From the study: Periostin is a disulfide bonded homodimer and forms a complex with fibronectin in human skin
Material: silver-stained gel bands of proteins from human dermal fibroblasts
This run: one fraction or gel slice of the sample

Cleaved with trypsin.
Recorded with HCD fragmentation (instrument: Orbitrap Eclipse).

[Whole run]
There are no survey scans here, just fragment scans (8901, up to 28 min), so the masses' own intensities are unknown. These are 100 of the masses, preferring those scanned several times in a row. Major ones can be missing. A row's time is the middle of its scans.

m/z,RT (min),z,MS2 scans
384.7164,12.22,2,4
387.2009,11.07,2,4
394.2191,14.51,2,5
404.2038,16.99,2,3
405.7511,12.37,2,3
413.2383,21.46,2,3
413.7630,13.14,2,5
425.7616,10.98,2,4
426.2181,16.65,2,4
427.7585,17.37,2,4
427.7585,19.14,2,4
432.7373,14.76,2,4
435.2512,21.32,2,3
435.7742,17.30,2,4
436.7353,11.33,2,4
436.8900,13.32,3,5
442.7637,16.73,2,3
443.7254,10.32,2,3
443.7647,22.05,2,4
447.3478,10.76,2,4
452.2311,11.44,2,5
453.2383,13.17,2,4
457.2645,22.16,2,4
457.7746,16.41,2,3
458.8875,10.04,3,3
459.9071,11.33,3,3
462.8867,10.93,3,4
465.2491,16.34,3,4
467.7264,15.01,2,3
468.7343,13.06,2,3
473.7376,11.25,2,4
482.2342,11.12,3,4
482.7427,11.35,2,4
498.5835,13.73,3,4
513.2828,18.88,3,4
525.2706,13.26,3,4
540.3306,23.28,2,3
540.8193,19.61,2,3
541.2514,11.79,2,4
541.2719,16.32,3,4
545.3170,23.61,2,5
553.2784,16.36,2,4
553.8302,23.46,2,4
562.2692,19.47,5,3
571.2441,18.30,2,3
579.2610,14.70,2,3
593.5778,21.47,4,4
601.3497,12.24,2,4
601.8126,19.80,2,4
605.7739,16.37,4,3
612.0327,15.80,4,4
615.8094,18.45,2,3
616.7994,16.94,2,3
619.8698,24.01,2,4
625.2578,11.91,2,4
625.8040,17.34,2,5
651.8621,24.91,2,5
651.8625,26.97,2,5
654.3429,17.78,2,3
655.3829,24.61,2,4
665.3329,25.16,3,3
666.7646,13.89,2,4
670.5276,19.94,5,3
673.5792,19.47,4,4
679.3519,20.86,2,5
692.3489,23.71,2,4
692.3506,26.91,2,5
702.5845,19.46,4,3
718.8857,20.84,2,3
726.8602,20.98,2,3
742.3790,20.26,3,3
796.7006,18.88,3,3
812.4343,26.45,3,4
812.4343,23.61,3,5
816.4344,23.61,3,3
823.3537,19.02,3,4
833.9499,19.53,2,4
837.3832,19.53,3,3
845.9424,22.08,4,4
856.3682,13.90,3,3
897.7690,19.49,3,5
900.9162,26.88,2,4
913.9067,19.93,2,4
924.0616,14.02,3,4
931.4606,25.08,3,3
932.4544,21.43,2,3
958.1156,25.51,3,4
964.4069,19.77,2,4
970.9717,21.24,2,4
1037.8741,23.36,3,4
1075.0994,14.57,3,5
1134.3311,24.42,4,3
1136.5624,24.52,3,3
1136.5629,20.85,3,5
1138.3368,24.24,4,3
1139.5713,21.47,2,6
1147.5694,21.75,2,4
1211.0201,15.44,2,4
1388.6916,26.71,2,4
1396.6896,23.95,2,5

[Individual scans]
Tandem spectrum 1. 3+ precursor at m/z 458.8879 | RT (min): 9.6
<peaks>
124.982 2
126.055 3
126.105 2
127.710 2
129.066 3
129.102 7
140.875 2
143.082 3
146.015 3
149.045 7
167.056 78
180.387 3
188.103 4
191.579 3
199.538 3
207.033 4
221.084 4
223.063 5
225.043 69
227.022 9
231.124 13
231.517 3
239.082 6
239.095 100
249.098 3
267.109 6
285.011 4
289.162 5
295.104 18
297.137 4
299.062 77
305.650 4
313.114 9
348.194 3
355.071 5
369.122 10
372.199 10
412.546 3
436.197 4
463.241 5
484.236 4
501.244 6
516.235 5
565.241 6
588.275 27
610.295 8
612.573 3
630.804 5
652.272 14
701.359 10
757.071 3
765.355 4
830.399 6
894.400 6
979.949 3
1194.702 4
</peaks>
Fragment matches:
ion	m/z
a2	188.103
y2	289.162
b5-NH3++	297.137
b5++	305.650
y3-CH4SO	372.199
y3	436.197
b4-H2O	463.241
y8-CH4SO++	484.236
y4-CH4SO	501.244
y8++	516.235
y4	565.241
y5-CH4SO	588.275
b5	610.295
y10++	630.804
y5	652.272
y6-CH4SO	701.359
y6	765.355
y7-CH4SO	830.399
y7	894.400
Call: NTKHEISEM[Oxidation]NR
Match confidence: 90%
Competing matches: n/a
Source protein: Keratin, type II cytoskeletal 5 (KRT5, P13647) (or a close relative), a common contaminant

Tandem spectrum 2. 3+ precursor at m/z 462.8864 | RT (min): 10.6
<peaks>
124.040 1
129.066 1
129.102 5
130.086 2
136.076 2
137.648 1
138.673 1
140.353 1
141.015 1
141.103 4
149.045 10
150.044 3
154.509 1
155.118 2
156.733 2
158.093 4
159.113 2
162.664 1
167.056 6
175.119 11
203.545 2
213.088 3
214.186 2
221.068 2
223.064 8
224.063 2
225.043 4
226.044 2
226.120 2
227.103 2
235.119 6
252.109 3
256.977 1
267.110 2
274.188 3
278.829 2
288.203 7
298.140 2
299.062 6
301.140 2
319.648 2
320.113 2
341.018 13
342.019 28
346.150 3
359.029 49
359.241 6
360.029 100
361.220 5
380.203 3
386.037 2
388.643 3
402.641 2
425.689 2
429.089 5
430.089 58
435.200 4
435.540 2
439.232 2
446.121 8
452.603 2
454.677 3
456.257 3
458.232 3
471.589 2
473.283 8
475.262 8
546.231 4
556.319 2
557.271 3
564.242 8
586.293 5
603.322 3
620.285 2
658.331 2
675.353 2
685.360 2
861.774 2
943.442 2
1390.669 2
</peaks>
Fragment matches:
ion	m/z
y1-NH3	158.093
y1	175.119
b2-NH3	226.120
y2	288.203
b5++	319.648
y3	359.241
b3	380.203
y4-NH3	456.257
y4	473.283
y5-CH4SO	556.319
y9-NH3++	564.242
b5-H2O	620.285
y6-CH4SO	685.360
y8-CH4SO	943.442
Call: KNHEEEM[Oxidation]NALR
Match confidence: 90%
Competing matches: n/a
Source protein: Keratin, type I cytoskeletal 14 (KRT14, P02533) (or a close relative), a common contaminant

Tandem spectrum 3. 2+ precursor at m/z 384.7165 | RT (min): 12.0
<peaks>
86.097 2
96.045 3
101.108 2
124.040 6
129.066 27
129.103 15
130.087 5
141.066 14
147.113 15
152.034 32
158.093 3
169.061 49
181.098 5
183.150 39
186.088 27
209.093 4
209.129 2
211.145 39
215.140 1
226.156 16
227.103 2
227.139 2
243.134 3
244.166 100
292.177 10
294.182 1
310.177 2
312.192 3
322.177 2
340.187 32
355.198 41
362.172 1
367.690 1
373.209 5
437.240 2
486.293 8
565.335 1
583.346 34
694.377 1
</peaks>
Fragment matches:
ion	m/z
imm L/I	86.097
imm K	101.108
y1-H2O	129.103
y1-NH3	130.087
y1	147.113
a2	158.093
b2-NH3	169.061
int(PL-CO)	183.150
b2	186.088
int(EP-H2O)	209.093
int(PL)	211.145
int(LE-CO)	215.140
y2-H2O	226.156
int(EP)	227.103
y2-NH3	227.139
int(LE)	243.134
y2	244.166
y5++	292.177
int(PLE-H2O)	322.177
int(PLE)	340.187
y3-H2O	355.198
y3	373.209
int(PLEP)	437.240
y4	486.293
y5-H2O	565.335
y5	583.346
y6-NH3	694.377
Call: GQPLEPK
Match confidence: 99%
Competing matches: n/a

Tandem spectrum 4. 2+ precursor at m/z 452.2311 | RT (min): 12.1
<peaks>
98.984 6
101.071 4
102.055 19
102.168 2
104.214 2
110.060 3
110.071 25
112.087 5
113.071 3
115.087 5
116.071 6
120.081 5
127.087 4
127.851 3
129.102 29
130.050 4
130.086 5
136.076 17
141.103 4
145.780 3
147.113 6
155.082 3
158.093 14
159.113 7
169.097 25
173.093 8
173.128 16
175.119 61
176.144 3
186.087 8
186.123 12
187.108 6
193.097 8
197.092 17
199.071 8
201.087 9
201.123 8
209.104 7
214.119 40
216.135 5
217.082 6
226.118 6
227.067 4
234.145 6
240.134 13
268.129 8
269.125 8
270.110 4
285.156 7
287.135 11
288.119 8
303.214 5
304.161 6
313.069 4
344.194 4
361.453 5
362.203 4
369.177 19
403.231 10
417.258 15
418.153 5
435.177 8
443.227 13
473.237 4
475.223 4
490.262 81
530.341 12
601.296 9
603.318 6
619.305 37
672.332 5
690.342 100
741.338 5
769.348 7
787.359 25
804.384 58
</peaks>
Fragment matches:
ion	m/z
imm E	102.055
imm R-NH3	112.087
y1-NH3	158.093
int(SV-CO)	159.113
int(SV-H2O)	169.097
int(AE-CO)	173.093
y1	175.119
int(NA)	186.087
a2	186.123
int(SV)	187.108
b2-NH3	197.092
int(ES-H2O)	199.071
int(AE)	201.087
b2	214.119
int(ES)	217.082
b3-NH3	268.129
int(AES-H2O)	270.110
b3	285.156
y2-NH3	287.135
int(AES)	288.119
y2	304.161
y3	403.231
parent-H2O++	443.227
y4-NH3	473.237
y4	490.262
y5-H2O	601.296
y5	619.305
y6-H2O	672.332
y6	690.342
y7-NH3	787.359
y7	804.384
Call: VNAESVER
Match confidence: 99%
Competing matches: n/a
Source protein: Tumor necrosis factor receptor superfamily member 11B (TNFRSF11B, O00300)

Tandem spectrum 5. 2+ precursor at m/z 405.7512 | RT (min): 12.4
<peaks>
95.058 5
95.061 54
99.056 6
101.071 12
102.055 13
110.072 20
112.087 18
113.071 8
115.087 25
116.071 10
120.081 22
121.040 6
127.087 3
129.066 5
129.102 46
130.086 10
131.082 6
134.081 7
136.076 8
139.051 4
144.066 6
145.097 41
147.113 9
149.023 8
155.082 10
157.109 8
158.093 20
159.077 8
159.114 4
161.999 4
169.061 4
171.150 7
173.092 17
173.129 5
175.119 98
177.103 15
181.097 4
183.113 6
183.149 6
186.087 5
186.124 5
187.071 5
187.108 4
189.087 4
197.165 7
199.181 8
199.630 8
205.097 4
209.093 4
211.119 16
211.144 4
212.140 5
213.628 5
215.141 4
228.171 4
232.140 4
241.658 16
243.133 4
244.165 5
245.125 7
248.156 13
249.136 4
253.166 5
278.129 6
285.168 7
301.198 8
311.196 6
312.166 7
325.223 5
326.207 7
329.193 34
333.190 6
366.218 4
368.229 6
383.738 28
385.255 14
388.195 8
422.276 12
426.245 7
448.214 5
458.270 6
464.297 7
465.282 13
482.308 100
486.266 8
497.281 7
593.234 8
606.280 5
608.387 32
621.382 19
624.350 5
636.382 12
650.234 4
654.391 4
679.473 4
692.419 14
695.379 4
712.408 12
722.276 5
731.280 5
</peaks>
Fragment matches:
ion	m/z
imm R-NH3	112.087
a2	145.097
b2-H2O	155.082
y1-H2O	157.109
y1-NH3	158.093
b2	173.092
y1	175.119
b4++	213.628
y4++	241.658
a3	301.198
y5-NH3++	311.196
b3-NH3	312.166
b3	329.193
y3-NH3	368.229
y3	385.255
b4	426.245
y4-H2O	464.297
y4-NH3	465.282
y4	482.308
a6	608.387
y5-NH3	621.382
b6	636.382
y6-NH3	692.419
Call: TARPPLR
Match confidence: 70%
Competing matches: n/a

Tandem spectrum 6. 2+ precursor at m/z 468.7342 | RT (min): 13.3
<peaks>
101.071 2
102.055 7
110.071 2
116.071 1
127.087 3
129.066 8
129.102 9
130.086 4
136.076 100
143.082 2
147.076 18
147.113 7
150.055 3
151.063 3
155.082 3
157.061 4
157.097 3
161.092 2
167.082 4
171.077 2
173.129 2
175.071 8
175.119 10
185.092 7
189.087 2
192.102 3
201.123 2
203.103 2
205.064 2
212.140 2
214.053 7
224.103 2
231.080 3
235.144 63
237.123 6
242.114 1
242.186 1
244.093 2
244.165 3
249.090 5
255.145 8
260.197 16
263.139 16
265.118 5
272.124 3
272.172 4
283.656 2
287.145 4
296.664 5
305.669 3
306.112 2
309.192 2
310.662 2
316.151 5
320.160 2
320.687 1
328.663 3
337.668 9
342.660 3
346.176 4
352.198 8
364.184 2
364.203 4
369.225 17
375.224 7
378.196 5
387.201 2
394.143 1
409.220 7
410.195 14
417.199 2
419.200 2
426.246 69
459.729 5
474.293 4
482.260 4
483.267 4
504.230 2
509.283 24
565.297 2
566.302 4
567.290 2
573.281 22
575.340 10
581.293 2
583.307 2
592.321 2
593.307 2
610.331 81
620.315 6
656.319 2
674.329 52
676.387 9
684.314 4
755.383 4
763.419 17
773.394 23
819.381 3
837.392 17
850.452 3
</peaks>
Fragment matches:
ion	m/z
int(GP-CO)	127.087
imm Y	136.076
int(GP)	155.082
y1	175.119
int(M[Oxidation]G)	205.064
int(TM[Oxidation]-H2O)	231.080
a2	235.144
int(YT-CO)	237.123
int(TM[Oxidation])	249.090
y2-NH3	255.145
b2	263.139
int(YT)	265.118
y2	272.172
y5++	287.145
y6-CH4SO++	305.669
int(TM[Oxidation]G)	306.112
y6-H2O++	328.663
y6++	337.668
b3-H2O	346.176
y3-NH3	352.198
b3	364.184
y3	369.225
y7-CH4SO++	387.201
y4-NH3	409.220
y7-H2O++	410.195
y7++	419.200
y4	426.246
parent-H2O++	459.729
y5-CH4SO	509.283
y5	573.281
y6-CH4SO	610.331
y6-H2O	656.319
y6	674.329
y7-CH4SO	773.394
y7-H2O	819.381
y7	837.392
Call: VYTM[Oxidation]GPPR
Match confidence: 99%
Competing matches: n/a

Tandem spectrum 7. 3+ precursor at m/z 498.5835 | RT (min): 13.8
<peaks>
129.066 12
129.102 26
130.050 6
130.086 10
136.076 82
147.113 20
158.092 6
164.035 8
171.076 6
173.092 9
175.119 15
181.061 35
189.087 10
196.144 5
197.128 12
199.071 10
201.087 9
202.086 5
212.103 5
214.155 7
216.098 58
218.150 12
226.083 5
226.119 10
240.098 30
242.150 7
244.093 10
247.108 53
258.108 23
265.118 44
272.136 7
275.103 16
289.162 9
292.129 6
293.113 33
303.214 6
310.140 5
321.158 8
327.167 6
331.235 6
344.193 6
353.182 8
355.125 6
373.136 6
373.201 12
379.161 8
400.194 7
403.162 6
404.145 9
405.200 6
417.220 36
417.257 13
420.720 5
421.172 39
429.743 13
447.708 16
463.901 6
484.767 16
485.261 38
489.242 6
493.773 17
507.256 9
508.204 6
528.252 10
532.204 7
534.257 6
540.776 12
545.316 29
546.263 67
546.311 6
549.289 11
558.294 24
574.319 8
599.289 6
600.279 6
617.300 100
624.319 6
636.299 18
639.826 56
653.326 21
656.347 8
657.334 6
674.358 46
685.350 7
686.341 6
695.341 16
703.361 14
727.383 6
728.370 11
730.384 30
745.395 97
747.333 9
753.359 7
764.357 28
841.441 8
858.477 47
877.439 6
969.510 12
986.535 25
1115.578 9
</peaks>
Fragment matches:
ion	m/z
y1-H2O	129.102
y1-NH3	130.086
imm Y	136.076
y1	147.113
int(AE-CO)	173.092
b2-NH3	199.071
int(AE)	201.087
int(QL-CO)	214.155
b2	216.098
int(EQ-H2O)	240.098
int(QL)	242.150
int(EQ)	258.108
int(YE-CO)	265.118
int(YE-H2O)	275.103
int(QY)	292.129
int(YE)	293.113
y2	303.214
y6++	373.201
b3	379.161
int(QYE-H2O)	403.162
y3	417.257
int(QYE)	421.172
y7++	429.743
y8-H2O++	484.767
y8-NH3++	485.261
y8++	493.773
b4	508.204
int(EQNR)	528.252
int(YEQL)	534.257
y4	545.316
y9-H2O++	549.289
y9++	558.294
y10++	639.826
y5-H2O	656.347
y5-NH3	657.334
y5	674.358
y11-NH3++	695.341
y6-H2O	727.383
y6-NH3	728.370
y6	745.395
y7	858.477
y8-NH3	969.510
y8	986.535
y9	1115.578
Call: SQYEQLAEQNRK
Match confidence: 99%
Competing matches: n/a
Source protein: Keratin, type I cytoskeletal 10 (KRT10, P13645) (or a close relative), a common contaminant

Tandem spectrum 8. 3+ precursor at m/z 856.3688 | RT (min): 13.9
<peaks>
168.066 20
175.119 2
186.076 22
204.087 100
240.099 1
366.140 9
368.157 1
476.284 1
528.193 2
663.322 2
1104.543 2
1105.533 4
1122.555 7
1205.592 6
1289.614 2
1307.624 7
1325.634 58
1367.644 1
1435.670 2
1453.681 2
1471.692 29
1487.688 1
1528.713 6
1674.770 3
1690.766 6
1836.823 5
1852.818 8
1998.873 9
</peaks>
Fragment matches:
ion	m/z
HexNAc-2H2O	168.066
y1	175.119
HexNAc-H2O	186.076
HexNAc	204.087
b2-H2O	240.099
HexHexNAc	366.140
b3-H2O	368.157
y4	476.284
Hex2HexNAc	528.193
Y1++	663.322
Y0	1122.555
Y1	1325.634
Y1+Fuc	1471.692
Y2	1528.713
Y2+Fuc	1674.770
Y3	1690.766
Y4	1852.818
Call: EQQFN[Glycan:HexNAc4Hex3Fuc1]STIR
Match confidence: 90%
Competing matches: n/a

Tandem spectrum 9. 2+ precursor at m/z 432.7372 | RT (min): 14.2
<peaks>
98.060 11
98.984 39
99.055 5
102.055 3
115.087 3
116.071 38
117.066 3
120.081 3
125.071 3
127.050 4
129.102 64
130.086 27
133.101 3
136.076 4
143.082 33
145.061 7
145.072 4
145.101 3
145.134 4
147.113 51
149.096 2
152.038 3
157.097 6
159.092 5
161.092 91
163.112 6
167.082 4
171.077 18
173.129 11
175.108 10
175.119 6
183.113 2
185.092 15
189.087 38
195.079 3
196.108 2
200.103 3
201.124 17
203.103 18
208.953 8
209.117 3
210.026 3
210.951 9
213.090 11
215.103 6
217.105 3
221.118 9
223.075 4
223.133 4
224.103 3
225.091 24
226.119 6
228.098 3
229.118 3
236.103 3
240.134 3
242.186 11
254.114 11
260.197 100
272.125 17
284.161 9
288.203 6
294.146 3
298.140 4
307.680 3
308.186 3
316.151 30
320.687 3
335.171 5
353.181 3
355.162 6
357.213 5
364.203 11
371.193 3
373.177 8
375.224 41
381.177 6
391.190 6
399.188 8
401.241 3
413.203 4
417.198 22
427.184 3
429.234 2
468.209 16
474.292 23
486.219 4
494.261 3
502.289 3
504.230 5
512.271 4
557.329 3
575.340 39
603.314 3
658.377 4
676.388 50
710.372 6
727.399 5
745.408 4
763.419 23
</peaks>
Fragment matches:
ion	m/z
y1-H2O	129.102
y1-NH3	130.086
y1	147.113
a2	161.092
b2-H2O	171.077
int(TV-CO)	173.129
int(TT-CO)	175.108
int(TV-H2O)	183.113
int(TT-H2O)	185.092
b2	189.087
int(TV)	201.124
int(TT)	203.103
int(VD)	215.103
int(DL)	229.118
y2-H2O	242.186
y2	260.197
b3-H2O	272.125
int(TVD-H2O)	298.140
int(TVD)	316.151
y3-H2O	357.213
y3	375.224
int(TTVD)	417.198
int(TVDL)	429.234
y4	474.292
y5-H2O	557.329
y5	575.340
y6-H2O	658.377
y6	676.388
y7-H2O	745.408
y7	763.419
Call: TSTTVDLK
Match confidence: 99%
Competing matches: n/a

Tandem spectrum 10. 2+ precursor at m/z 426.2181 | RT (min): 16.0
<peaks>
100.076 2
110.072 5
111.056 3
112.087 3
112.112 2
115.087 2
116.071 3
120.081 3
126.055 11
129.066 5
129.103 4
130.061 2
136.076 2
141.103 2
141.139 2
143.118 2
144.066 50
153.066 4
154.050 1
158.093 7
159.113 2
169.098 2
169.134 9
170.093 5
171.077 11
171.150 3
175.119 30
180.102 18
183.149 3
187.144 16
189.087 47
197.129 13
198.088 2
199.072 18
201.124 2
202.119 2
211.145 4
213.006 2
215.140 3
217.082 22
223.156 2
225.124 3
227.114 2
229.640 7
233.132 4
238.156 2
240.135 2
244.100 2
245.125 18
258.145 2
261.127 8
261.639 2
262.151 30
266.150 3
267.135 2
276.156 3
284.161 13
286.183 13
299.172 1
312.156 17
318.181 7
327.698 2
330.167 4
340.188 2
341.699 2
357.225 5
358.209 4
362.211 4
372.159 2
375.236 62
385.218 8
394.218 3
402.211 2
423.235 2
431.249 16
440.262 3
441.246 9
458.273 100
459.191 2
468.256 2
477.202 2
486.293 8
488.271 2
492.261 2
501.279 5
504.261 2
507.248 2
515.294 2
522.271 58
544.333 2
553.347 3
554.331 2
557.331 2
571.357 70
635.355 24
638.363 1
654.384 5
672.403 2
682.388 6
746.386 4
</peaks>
Fragment matches:
ion	m/z
imm R-NH3	112.087
y1-NH3	158.093
y1	175.119
a2	189.087
b2-H2O	199.072
b2	217.082
y4-CH4SO++	229.640
y2-NH3	245.125
y4++	261.639
y2	262.151
y5-CH4SO++	286.183
b3-H2O	312.156
y5++	318.181
b3	330.167
y3-H2O	357.225
y3-NH3	358.209
y3	375.236
parent-CH4SO++	394.218
y4-CH4SO	458.273
b4-H2O	459.191
b4	477.202
y4-H2O	504.261
y4	522.271
y5-CH4SO	571.357
y5	635.355
y6-CH4SO	672.403
Call: DTLM[Oxidation]ISR
Match confidence: 99%
Competing matches: n/a

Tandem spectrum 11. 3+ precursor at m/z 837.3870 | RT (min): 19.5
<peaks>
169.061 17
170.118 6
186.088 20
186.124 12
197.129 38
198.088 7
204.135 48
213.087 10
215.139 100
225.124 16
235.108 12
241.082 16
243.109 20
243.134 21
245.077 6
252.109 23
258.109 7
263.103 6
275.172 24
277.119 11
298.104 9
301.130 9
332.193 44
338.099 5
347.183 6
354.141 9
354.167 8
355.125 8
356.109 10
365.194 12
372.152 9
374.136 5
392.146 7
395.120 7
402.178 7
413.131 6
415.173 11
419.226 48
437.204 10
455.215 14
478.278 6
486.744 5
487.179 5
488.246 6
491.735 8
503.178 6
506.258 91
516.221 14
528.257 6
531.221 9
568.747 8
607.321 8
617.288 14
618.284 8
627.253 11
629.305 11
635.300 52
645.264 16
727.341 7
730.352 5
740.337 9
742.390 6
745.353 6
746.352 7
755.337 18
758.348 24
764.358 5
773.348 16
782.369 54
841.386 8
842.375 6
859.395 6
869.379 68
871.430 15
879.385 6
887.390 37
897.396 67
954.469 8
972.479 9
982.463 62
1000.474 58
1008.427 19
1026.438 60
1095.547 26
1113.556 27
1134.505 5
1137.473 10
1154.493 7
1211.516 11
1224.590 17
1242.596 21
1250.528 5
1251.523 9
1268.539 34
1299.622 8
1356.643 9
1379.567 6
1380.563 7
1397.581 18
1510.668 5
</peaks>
Fragment matches:
ion	m/z
int(GQ)	186.088
y2-H2O	186.124
y2	204.135
a2	215.139
b2-H2O	225.124
int(DF-CO)	235.108
int(GGQ)	243.109
b2	243.134
int(ED)	245.077
int(HN)	252.109
int(QE)	258.109
int(DF)	263.103
y3	275.172
int(FE)	277.119
int(YH)	301.130
y4	332.193
b3-H2O	354.167
int(HNL)	365.194
int(EGGQ)	372.152
int(EDF-H2O)	374.136
int(EDF)	392.146
int(TYH)	402.178
int(YHN)	415.173
y5	419.226
b4-H2O	455.215
int(HNLL)	478.278
y6-H2O	488.246
b8-H2O++	491.735
y6	506.258
int(TYHN)	516.221
int(YHNL)	528.257
int(ETYH)	531.221
y11-H2O++	568.747
y7-H2O	617.288
y7	635.300
a6	745.353
b6-H2O	755.337
y8-H2O	764.358
b6	773.348
y8	782.369
a7	859.395
b7-H2O	869.379
y9-H2O	879.385
b7	887.390
y9	897.396
a8	972.479
b8-H2O	982.463
b8	1000.474
y10-H2O	1008.427
y10	1026.438
b9-H2O	1095.547
b9	1113.556
y21++	1134.505
y11-NH3	1137.473
y11	1154.493
y12	1211.516
b10-H2O	1224.590
b10	1242.596
y13-H2O	1250.528
y13-NH3	1251.523
y13	1268.539
b11	1299.622
b12	1356.643
y14-H2O	1379.567
y14-NH3	1380.563
y14	1397.581
y15	1510.668
Call: EIETYHNLLEGGQEDFESSGAGK
Match confidence: 90%
Competing matches: n/a
Source protein: Keratin, type I cytoskeletal 9 (KRT9, P35527) (or a close relative), a common contaminant

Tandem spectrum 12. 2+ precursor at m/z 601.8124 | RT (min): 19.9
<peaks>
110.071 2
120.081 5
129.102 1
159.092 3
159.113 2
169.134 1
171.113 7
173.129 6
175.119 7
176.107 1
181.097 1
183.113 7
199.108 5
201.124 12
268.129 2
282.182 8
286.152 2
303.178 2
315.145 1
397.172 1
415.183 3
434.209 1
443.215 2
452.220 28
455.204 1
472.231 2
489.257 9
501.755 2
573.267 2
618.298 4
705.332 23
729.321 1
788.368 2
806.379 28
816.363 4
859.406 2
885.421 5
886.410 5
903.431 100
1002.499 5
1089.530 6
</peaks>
Fragment matches:
ion	m/z
imm W	159.092
int(PT-CO)	171.113
a2	173.129
y1	175.119
int(PT-H2O)	181.097
b2-H2O	183.113
int(PT)	199.108
b2	201.124
b3-H2O	282.182
y2-NH3	286.152
y2	303.178
int(WQ)	315.145
int(PTSE)	415.183
y7-H2O++	443.215
y7++	452.220
y3-NH3	472.231
y3	489.257
y8++	501.755
y4	618.298
y5	705.332
int(PTSEWQ)	729.321
y6-H2O	788.368
y6	806.379
y7-H2O	885.421
y7-NH3	886.410
y7	903.431
y8	1002.499
y9	1089.530
Call: LSVPTSEWQR
Match confidence: 99%
Competing matches: n/a

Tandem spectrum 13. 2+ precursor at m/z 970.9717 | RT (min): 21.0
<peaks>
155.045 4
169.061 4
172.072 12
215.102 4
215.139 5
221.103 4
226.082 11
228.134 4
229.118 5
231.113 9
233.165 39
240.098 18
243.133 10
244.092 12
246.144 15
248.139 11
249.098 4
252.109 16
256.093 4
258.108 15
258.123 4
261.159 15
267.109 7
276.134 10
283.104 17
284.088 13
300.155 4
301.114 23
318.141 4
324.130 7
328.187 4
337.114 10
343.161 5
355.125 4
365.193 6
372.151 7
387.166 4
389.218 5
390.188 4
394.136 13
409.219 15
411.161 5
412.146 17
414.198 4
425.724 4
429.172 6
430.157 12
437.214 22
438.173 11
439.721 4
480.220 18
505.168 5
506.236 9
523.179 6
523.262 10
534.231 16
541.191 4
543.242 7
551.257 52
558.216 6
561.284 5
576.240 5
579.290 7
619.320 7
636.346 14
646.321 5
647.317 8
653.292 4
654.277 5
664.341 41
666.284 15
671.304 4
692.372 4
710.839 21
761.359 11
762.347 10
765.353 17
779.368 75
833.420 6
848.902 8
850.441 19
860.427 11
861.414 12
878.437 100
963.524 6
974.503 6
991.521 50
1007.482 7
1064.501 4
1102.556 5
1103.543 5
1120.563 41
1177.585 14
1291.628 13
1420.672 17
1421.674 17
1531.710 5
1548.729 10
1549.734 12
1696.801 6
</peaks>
Fragment matches:
ion	m/z
int(GN)	172.072
int(DV)	215.102
int(LE-CO)	215.139
int(NE-H2O)	226.082
y2-H2O	228.134
y2-NH3	229.118
int(FI-CO)	233.165
int(EQ-H2O)	240.098
int(LE)	243.133
int(NE)	244.092
y2	246.144
int(QF-CO)	248.139
int(EH-H2O)	249.098
int(HN)	252.109
int(EQ)	258.108
int(FI)	261.159
int(EH)	267.109
int(QF)	276.134
int(EGN-H2O)	283.104
b3	300.155
int(EGN)	301.114
int(GEH)	324.130
int(IDV)	328.187
int(NID)	343.161
int(HNI)	365.193
int(NEQ)	372.151
int(QFI)	389.218
a4	409.219
int(LEGN)	414.198
int(GNEQ)	429.172
int(EGNE)	430.157
b4	437.214
int(GEHN)	438.173
b8++	439.721
int(HNID)	480.220
a5	523.262
b5-NH3	534.231
b5	551.257
a6	636.346
b12++	646.321
b6-NH3	647.317
b6	664.341
b13++	710.839
b7-H2O	761.359
b7-NH3	762.347
b7	779.368
a8	850.441
b8-H2O	860.427
b8-NH3	861.414
b8	878.437
a9	963.524
b9-NH3	974.503
b9	991.521
b10-H2O	1102.556
b10-NH3	1103.543
b10	1120.563
b11	1177.585
b12	1291.628
b13	1420.672
b13 iso1	1421.674
b14-NH3	1531.710
b14	1548.729
b14 iso1	1549.734
Call: LGEHNIDVLEGNEQFIN
Match confidence: 99%
Competing matches: n/a
Source protein: Trypsin (P00761, Sus scrofa), a common contaminant

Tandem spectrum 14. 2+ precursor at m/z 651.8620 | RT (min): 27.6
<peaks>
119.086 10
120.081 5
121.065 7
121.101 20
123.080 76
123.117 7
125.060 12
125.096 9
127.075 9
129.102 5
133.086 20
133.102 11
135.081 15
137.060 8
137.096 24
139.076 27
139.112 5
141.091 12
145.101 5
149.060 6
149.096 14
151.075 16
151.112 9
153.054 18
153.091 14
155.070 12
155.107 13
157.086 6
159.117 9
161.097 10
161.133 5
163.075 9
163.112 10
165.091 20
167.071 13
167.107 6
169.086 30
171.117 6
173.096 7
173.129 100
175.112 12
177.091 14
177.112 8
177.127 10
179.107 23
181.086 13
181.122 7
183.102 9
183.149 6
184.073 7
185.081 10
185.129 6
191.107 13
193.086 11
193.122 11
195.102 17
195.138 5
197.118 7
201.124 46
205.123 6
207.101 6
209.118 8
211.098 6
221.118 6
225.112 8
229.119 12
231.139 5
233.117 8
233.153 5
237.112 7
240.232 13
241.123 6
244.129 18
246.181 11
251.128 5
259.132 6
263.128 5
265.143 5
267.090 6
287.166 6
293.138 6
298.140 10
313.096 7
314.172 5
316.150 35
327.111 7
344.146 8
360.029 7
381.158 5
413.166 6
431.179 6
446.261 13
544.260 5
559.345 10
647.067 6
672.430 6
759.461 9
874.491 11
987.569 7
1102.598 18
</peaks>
Fragment matches:
ion	m/z
y1-H2O	129.102
a2	173.129
b2	201.124
y2	246.181
b3-H2O	298.140
int(IAE)	314.172
b3	316.150
int(DLD)	344.146
int(DLDS)	431.179
y4	446.261
b5	544.260
y5	559.345
y6	672.430
y7	759.461
y8	874.491
y9	987.569
y10	1102.598
Call: SLDLDSIIAEVK
Match confidence: 99%
Competing matches: n/a
Source protein: Keratin, type II cytoskeletal 1 (KRT1, P04264) (or a close relative), a common contaminant

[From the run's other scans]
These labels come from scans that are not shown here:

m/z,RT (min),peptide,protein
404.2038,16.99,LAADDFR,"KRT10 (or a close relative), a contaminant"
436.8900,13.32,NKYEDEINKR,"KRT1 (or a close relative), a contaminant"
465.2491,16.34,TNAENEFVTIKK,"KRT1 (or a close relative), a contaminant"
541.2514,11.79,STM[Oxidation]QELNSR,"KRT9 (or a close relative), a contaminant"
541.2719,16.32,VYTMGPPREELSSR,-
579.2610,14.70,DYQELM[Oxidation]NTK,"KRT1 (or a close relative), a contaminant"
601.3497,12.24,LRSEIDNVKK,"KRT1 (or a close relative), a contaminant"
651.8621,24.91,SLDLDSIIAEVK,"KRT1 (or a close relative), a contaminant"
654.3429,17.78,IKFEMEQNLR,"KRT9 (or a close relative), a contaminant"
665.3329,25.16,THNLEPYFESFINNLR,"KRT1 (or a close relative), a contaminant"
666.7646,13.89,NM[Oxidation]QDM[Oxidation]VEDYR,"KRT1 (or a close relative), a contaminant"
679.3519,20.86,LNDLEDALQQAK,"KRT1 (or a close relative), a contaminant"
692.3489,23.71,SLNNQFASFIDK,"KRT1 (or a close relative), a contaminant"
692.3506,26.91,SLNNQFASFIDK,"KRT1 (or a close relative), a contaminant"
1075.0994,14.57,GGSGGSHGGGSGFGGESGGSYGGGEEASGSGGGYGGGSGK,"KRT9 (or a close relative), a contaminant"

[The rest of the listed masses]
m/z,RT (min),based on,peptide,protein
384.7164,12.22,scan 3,GQPLEPK,-
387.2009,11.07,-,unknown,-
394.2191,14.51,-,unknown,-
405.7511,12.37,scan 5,TARPPLR (uncertain),-
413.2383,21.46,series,"likely a PEG-type polymer or detergent, one of a series 44.026 Da apart in neutral mass",-
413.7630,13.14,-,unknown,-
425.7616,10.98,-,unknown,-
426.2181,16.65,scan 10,DTLM[Oxidation]ISR,-
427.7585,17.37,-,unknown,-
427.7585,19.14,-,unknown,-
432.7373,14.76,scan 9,TSTTVDLK,-
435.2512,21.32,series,"likely a PEG-type polymer or detergent, one of a series 44.026 Da apart in neutral mass",-
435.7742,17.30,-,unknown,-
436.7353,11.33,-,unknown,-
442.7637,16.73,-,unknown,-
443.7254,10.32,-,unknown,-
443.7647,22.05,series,"likely a PEG-type polymer or detergent, one of a series 44.026 Da apart in neutral mass",-
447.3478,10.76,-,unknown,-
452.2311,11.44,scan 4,VNAESVER,TNFRSF11B
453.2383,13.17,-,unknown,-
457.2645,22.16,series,"likely a PEG-type polymer or detergent, one of a series 44.026 Da apart in neutral mass",-
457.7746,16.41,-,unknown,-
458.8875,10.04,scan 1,NTKHEISEM[Oxidation]NR,"KRT5 (or a close relative), a contaminant"
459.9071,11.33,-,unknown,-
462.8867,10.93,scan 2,KNHEEEM[Oxidation]NALR,"KRT14 (or a close relative), a contaminant"
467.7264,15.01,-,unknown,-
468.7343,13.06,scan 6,VYTM[Oxidation]GPPR,-
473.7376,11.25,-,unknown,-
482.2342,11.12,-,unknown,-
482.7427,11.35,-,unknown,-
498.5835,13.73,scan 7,SQYEQLAEQNRK,"KRT10 (or a close relative), a contaminant"
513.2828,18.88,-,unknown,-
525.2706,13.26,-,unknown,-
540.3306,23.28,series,"likely a PEG-type polymer or detergent, one of a series 44.026 Da apart in neutral mass",-
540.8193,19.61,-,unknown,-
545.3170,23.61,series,"likely a PEG-type polymer or detergent, one of a series 44.026 Da apart in neutral mass",-
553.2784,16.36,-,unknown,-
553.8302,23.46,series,"likely a PEG-type polymer or detergent, one of a series 44.026 Da apart in neutral mass",-
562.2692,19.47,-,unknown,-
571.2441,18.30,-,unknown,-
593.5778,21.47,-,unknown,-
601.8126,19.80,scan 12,LSVPTSEWQR,-
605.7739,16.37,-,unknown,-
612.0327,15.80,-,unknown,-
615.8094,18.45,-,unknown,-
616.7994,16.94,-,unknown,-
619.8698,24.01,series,"likely a PEG-type polymer or detergent, one of a series 44.026 Da apart in neutral mass",-
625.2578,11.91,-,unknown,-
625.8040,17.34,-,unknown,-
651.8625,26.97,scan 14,SLDLDSIIAEVK,"KRT1 (or a close relative), a contaminant"
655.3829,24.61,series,"likely a PEG-type polymer or detergent, one of a series 44.026 Da apart in neutral mass",-
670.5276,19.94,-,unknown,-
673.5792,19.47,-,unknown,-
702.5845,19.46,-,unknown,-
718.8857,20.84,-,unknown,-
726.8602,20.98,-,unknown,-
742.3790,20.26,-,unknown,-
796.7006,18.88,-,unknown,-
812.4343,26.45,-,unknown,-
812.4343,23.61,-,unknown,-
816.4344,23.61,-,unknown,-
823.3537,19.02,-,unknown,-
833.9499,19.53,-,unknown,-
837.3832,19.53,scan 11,EIETYHNLLEGGQEDFESSGAGK,"KRT9 (or a close relative), a contaminant"
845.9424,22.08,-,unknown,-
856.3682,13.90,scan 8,EQQFN[Glycan:HexNAc4Hex3Fuc1]STIR,-
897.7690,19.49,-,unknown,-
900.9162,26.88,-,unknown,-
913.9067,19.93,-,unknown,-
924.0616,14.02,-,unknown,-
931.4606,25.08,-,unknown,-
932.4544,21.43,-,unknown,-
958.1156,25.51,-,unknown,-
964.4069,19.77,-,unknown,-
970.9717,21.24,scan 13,LGEHNIDVLEGNEQFIN,"Trypsin (P00761) of Sus scrofa, a contaminant"
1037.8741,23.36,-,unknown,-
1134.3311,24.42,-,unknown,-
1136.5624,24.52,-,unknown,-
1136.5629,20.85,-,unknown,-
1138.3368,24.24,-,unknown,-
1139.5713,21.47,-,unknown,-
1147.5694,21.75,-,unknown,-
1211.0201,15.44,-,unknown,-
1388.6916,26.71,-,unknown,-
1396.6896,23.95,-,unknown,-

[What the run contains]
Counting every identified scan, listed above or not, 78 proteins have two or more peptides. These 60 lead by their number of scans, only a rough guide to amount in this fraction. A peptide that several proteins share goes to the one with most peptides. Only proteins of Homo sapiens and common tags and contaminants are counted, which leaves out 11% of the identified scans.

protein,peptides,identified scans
"Keratin, type II cytoskeletal 1 (KRT1, P04264), a common contaminant",70,212
"Keratin, type I cytoskeletal 9 (KRT9, P35527), a common contaminant",49,125
"Keratin, type I cytoskeletal 10 (KRT10, P13645), a common contaminant",45,114
"Trypsin (P00761, Sus scrofa), a common contaminant",15,93
"Keratin, type II cytoskeletal 2 epidermal (KRT2, P35908), a common contaminant",49,81
"Keratin, type I cytoskeletal 14 (KRT14, P02533), a common contaminant",35,61
"Desmoplakin (DSP, P15924)",50,58
"Keratin, type II cytoskeletal 5 (KRT5, P13647), a common contaminant",33,52
"Keratin, type I cytoskeletal 16 (KRT16, P08779), a common contaminant",26,47
"Plasminogen (PLG, P00747)",29,42
"Albumin (ALB, P02769, Bos taurus), a common contaminant",34,41
"Keratin, type II cytoskeletal 6B (KRT6B, P04259), a common contaminant",23,36
"Procollagen C-endopeptidase enhancer 1 (PCOLCE, Q15113)",19,27
"Vimentin (VIM, P08670)",23,24
"Junction plakoglobin (JUP, P14923)",16,21
"Keratin, type II cytoskeletal 71 (KRT71, Q3SY84), a common contaminant",16,20
"Hornerin (HRNR, Q86YZ3), a common contaminant",11,19
"Glia-derived nexin (SERPINE2, P07093)",14,17
"Keratin, type II cytoskeletal 78 (KRT78, Q8N1N4), a common contaminant",13,14
"Desmoglein-1 (DSG1, Q02413), a common contaminant",12,14
"Keratin, type I cytoskeletal 17 (KRT17, Q04695), a common contaminant",11,14
Immunoglobulin gamma-1 heavy chain (P0DOX5),10,13
"Alpha-1-antiproteinase (SERPINA1, P34955, Bos taurus), a common contaminant",11,12
"Alpha-2-HS-glycoprotein (AHSG, P12763, Bos taurus), a common contaminant",10,12
"Dihydrolipoyllysine-residue succinyltransferase component of 2-oxoglutarate dehydrogenase complex, mitochondrial (DLST, P36957)",9,12
"Serine protease HTRA1 (HTRA1, Q92743)",8,10
"Interstitial collagenase (MMP1, P03956)",8,8
"Hyaluronan and proteoglycan link protein 1 (HAPLN1, P10915)",8,8
"Keratin, type II cytoskeletal 80 (KRT80, Q6KB66), a common contaminant",8,8
"Bactericidal permeability-increasing protein (BPI, P17213)",7,8
"Keratin, type II cytoskeletal 6A (KRT6A, P02538), a common contaminant",6,8
"Alpha-S1-casein (CSN1S1, P02662, Bos taurus), a common contaminant",6,8
"Immunoglobulin heavy constant gamma 2 (IGHG2, P01859)",5,8
"Keratin, type I cytoskeletal 27 (KRT27, Q7Z3Y8), a common contaminant",7,7
"Actin, cytoplasmic 2 (ACTG1, P63261) (or a close relative)",6,6
"Versican core protein (VCAN, P13611)",6,6
"Filaggrin-2 (FLG2, Q5D862), a common contaminant",6,6
"Protein-lysine 6-oxidase (LOX, P28300)",6,6
"Apolipoprotein A-I (APOA1, P15497, Bos taurus), a common contaminant",6,6
"Olfactomedin-like protein 1 (OLFML1, Q6UWY5)",5,6
"Annexin A2 (ANXA2, P07355)",5,6
"Albumin (ALB, P02768)",5,5
"Follistatin (FST, P19883)",5,5
"Immunoglobulin heavy variable 3-23 (IGHV3-23, P01764) (or a close relative)",4,5
"Plakophilin-1 (PKP1, Q13835)",4,4
"Periostin (POSTN, Q15063)",4,4
"Transthyretin (TTR, O46375, Bos taurus), a common contaminant",4,4
"Beta-lactoglobulin (LGB, P02754, Bos taurus), a common contaminant",3,4
"Glyceraldehyde-3-phosphate dehydrogenase (GAPDH, P04406)",3,3
"Protein POF1B (POF1B, Q8WVV4)",3,3
"Keratin, type I cytoskeletal 25 (KRT25, Q7Z3Z0), a common contaminant",3,3
"Cathepsin D (CTSD, P07339)",3,3
"Dermokine (DMKN, Q6E0U4)",3,3
"Fatty acid-binding protein 5 (FABP5, Q01469)",3,3
"Pregnancy-specific beta-1-glycoprotein 3 (PSG3, Q16557) (or a close relative)",3,3
"Protein-glutamine gamma-glutamyltransferase K (TGM1, P22735)",3,3
"Histone H4 (H4C1, P62805)",2,3
"Beta-casein (CSN2, P02666, Bos taurus), a common contaminant",2,3
"Fibulin-1 (FBLN1, P23142)",2,2
"Plectin (PLEC, Q15149) (or a close relative)",2,2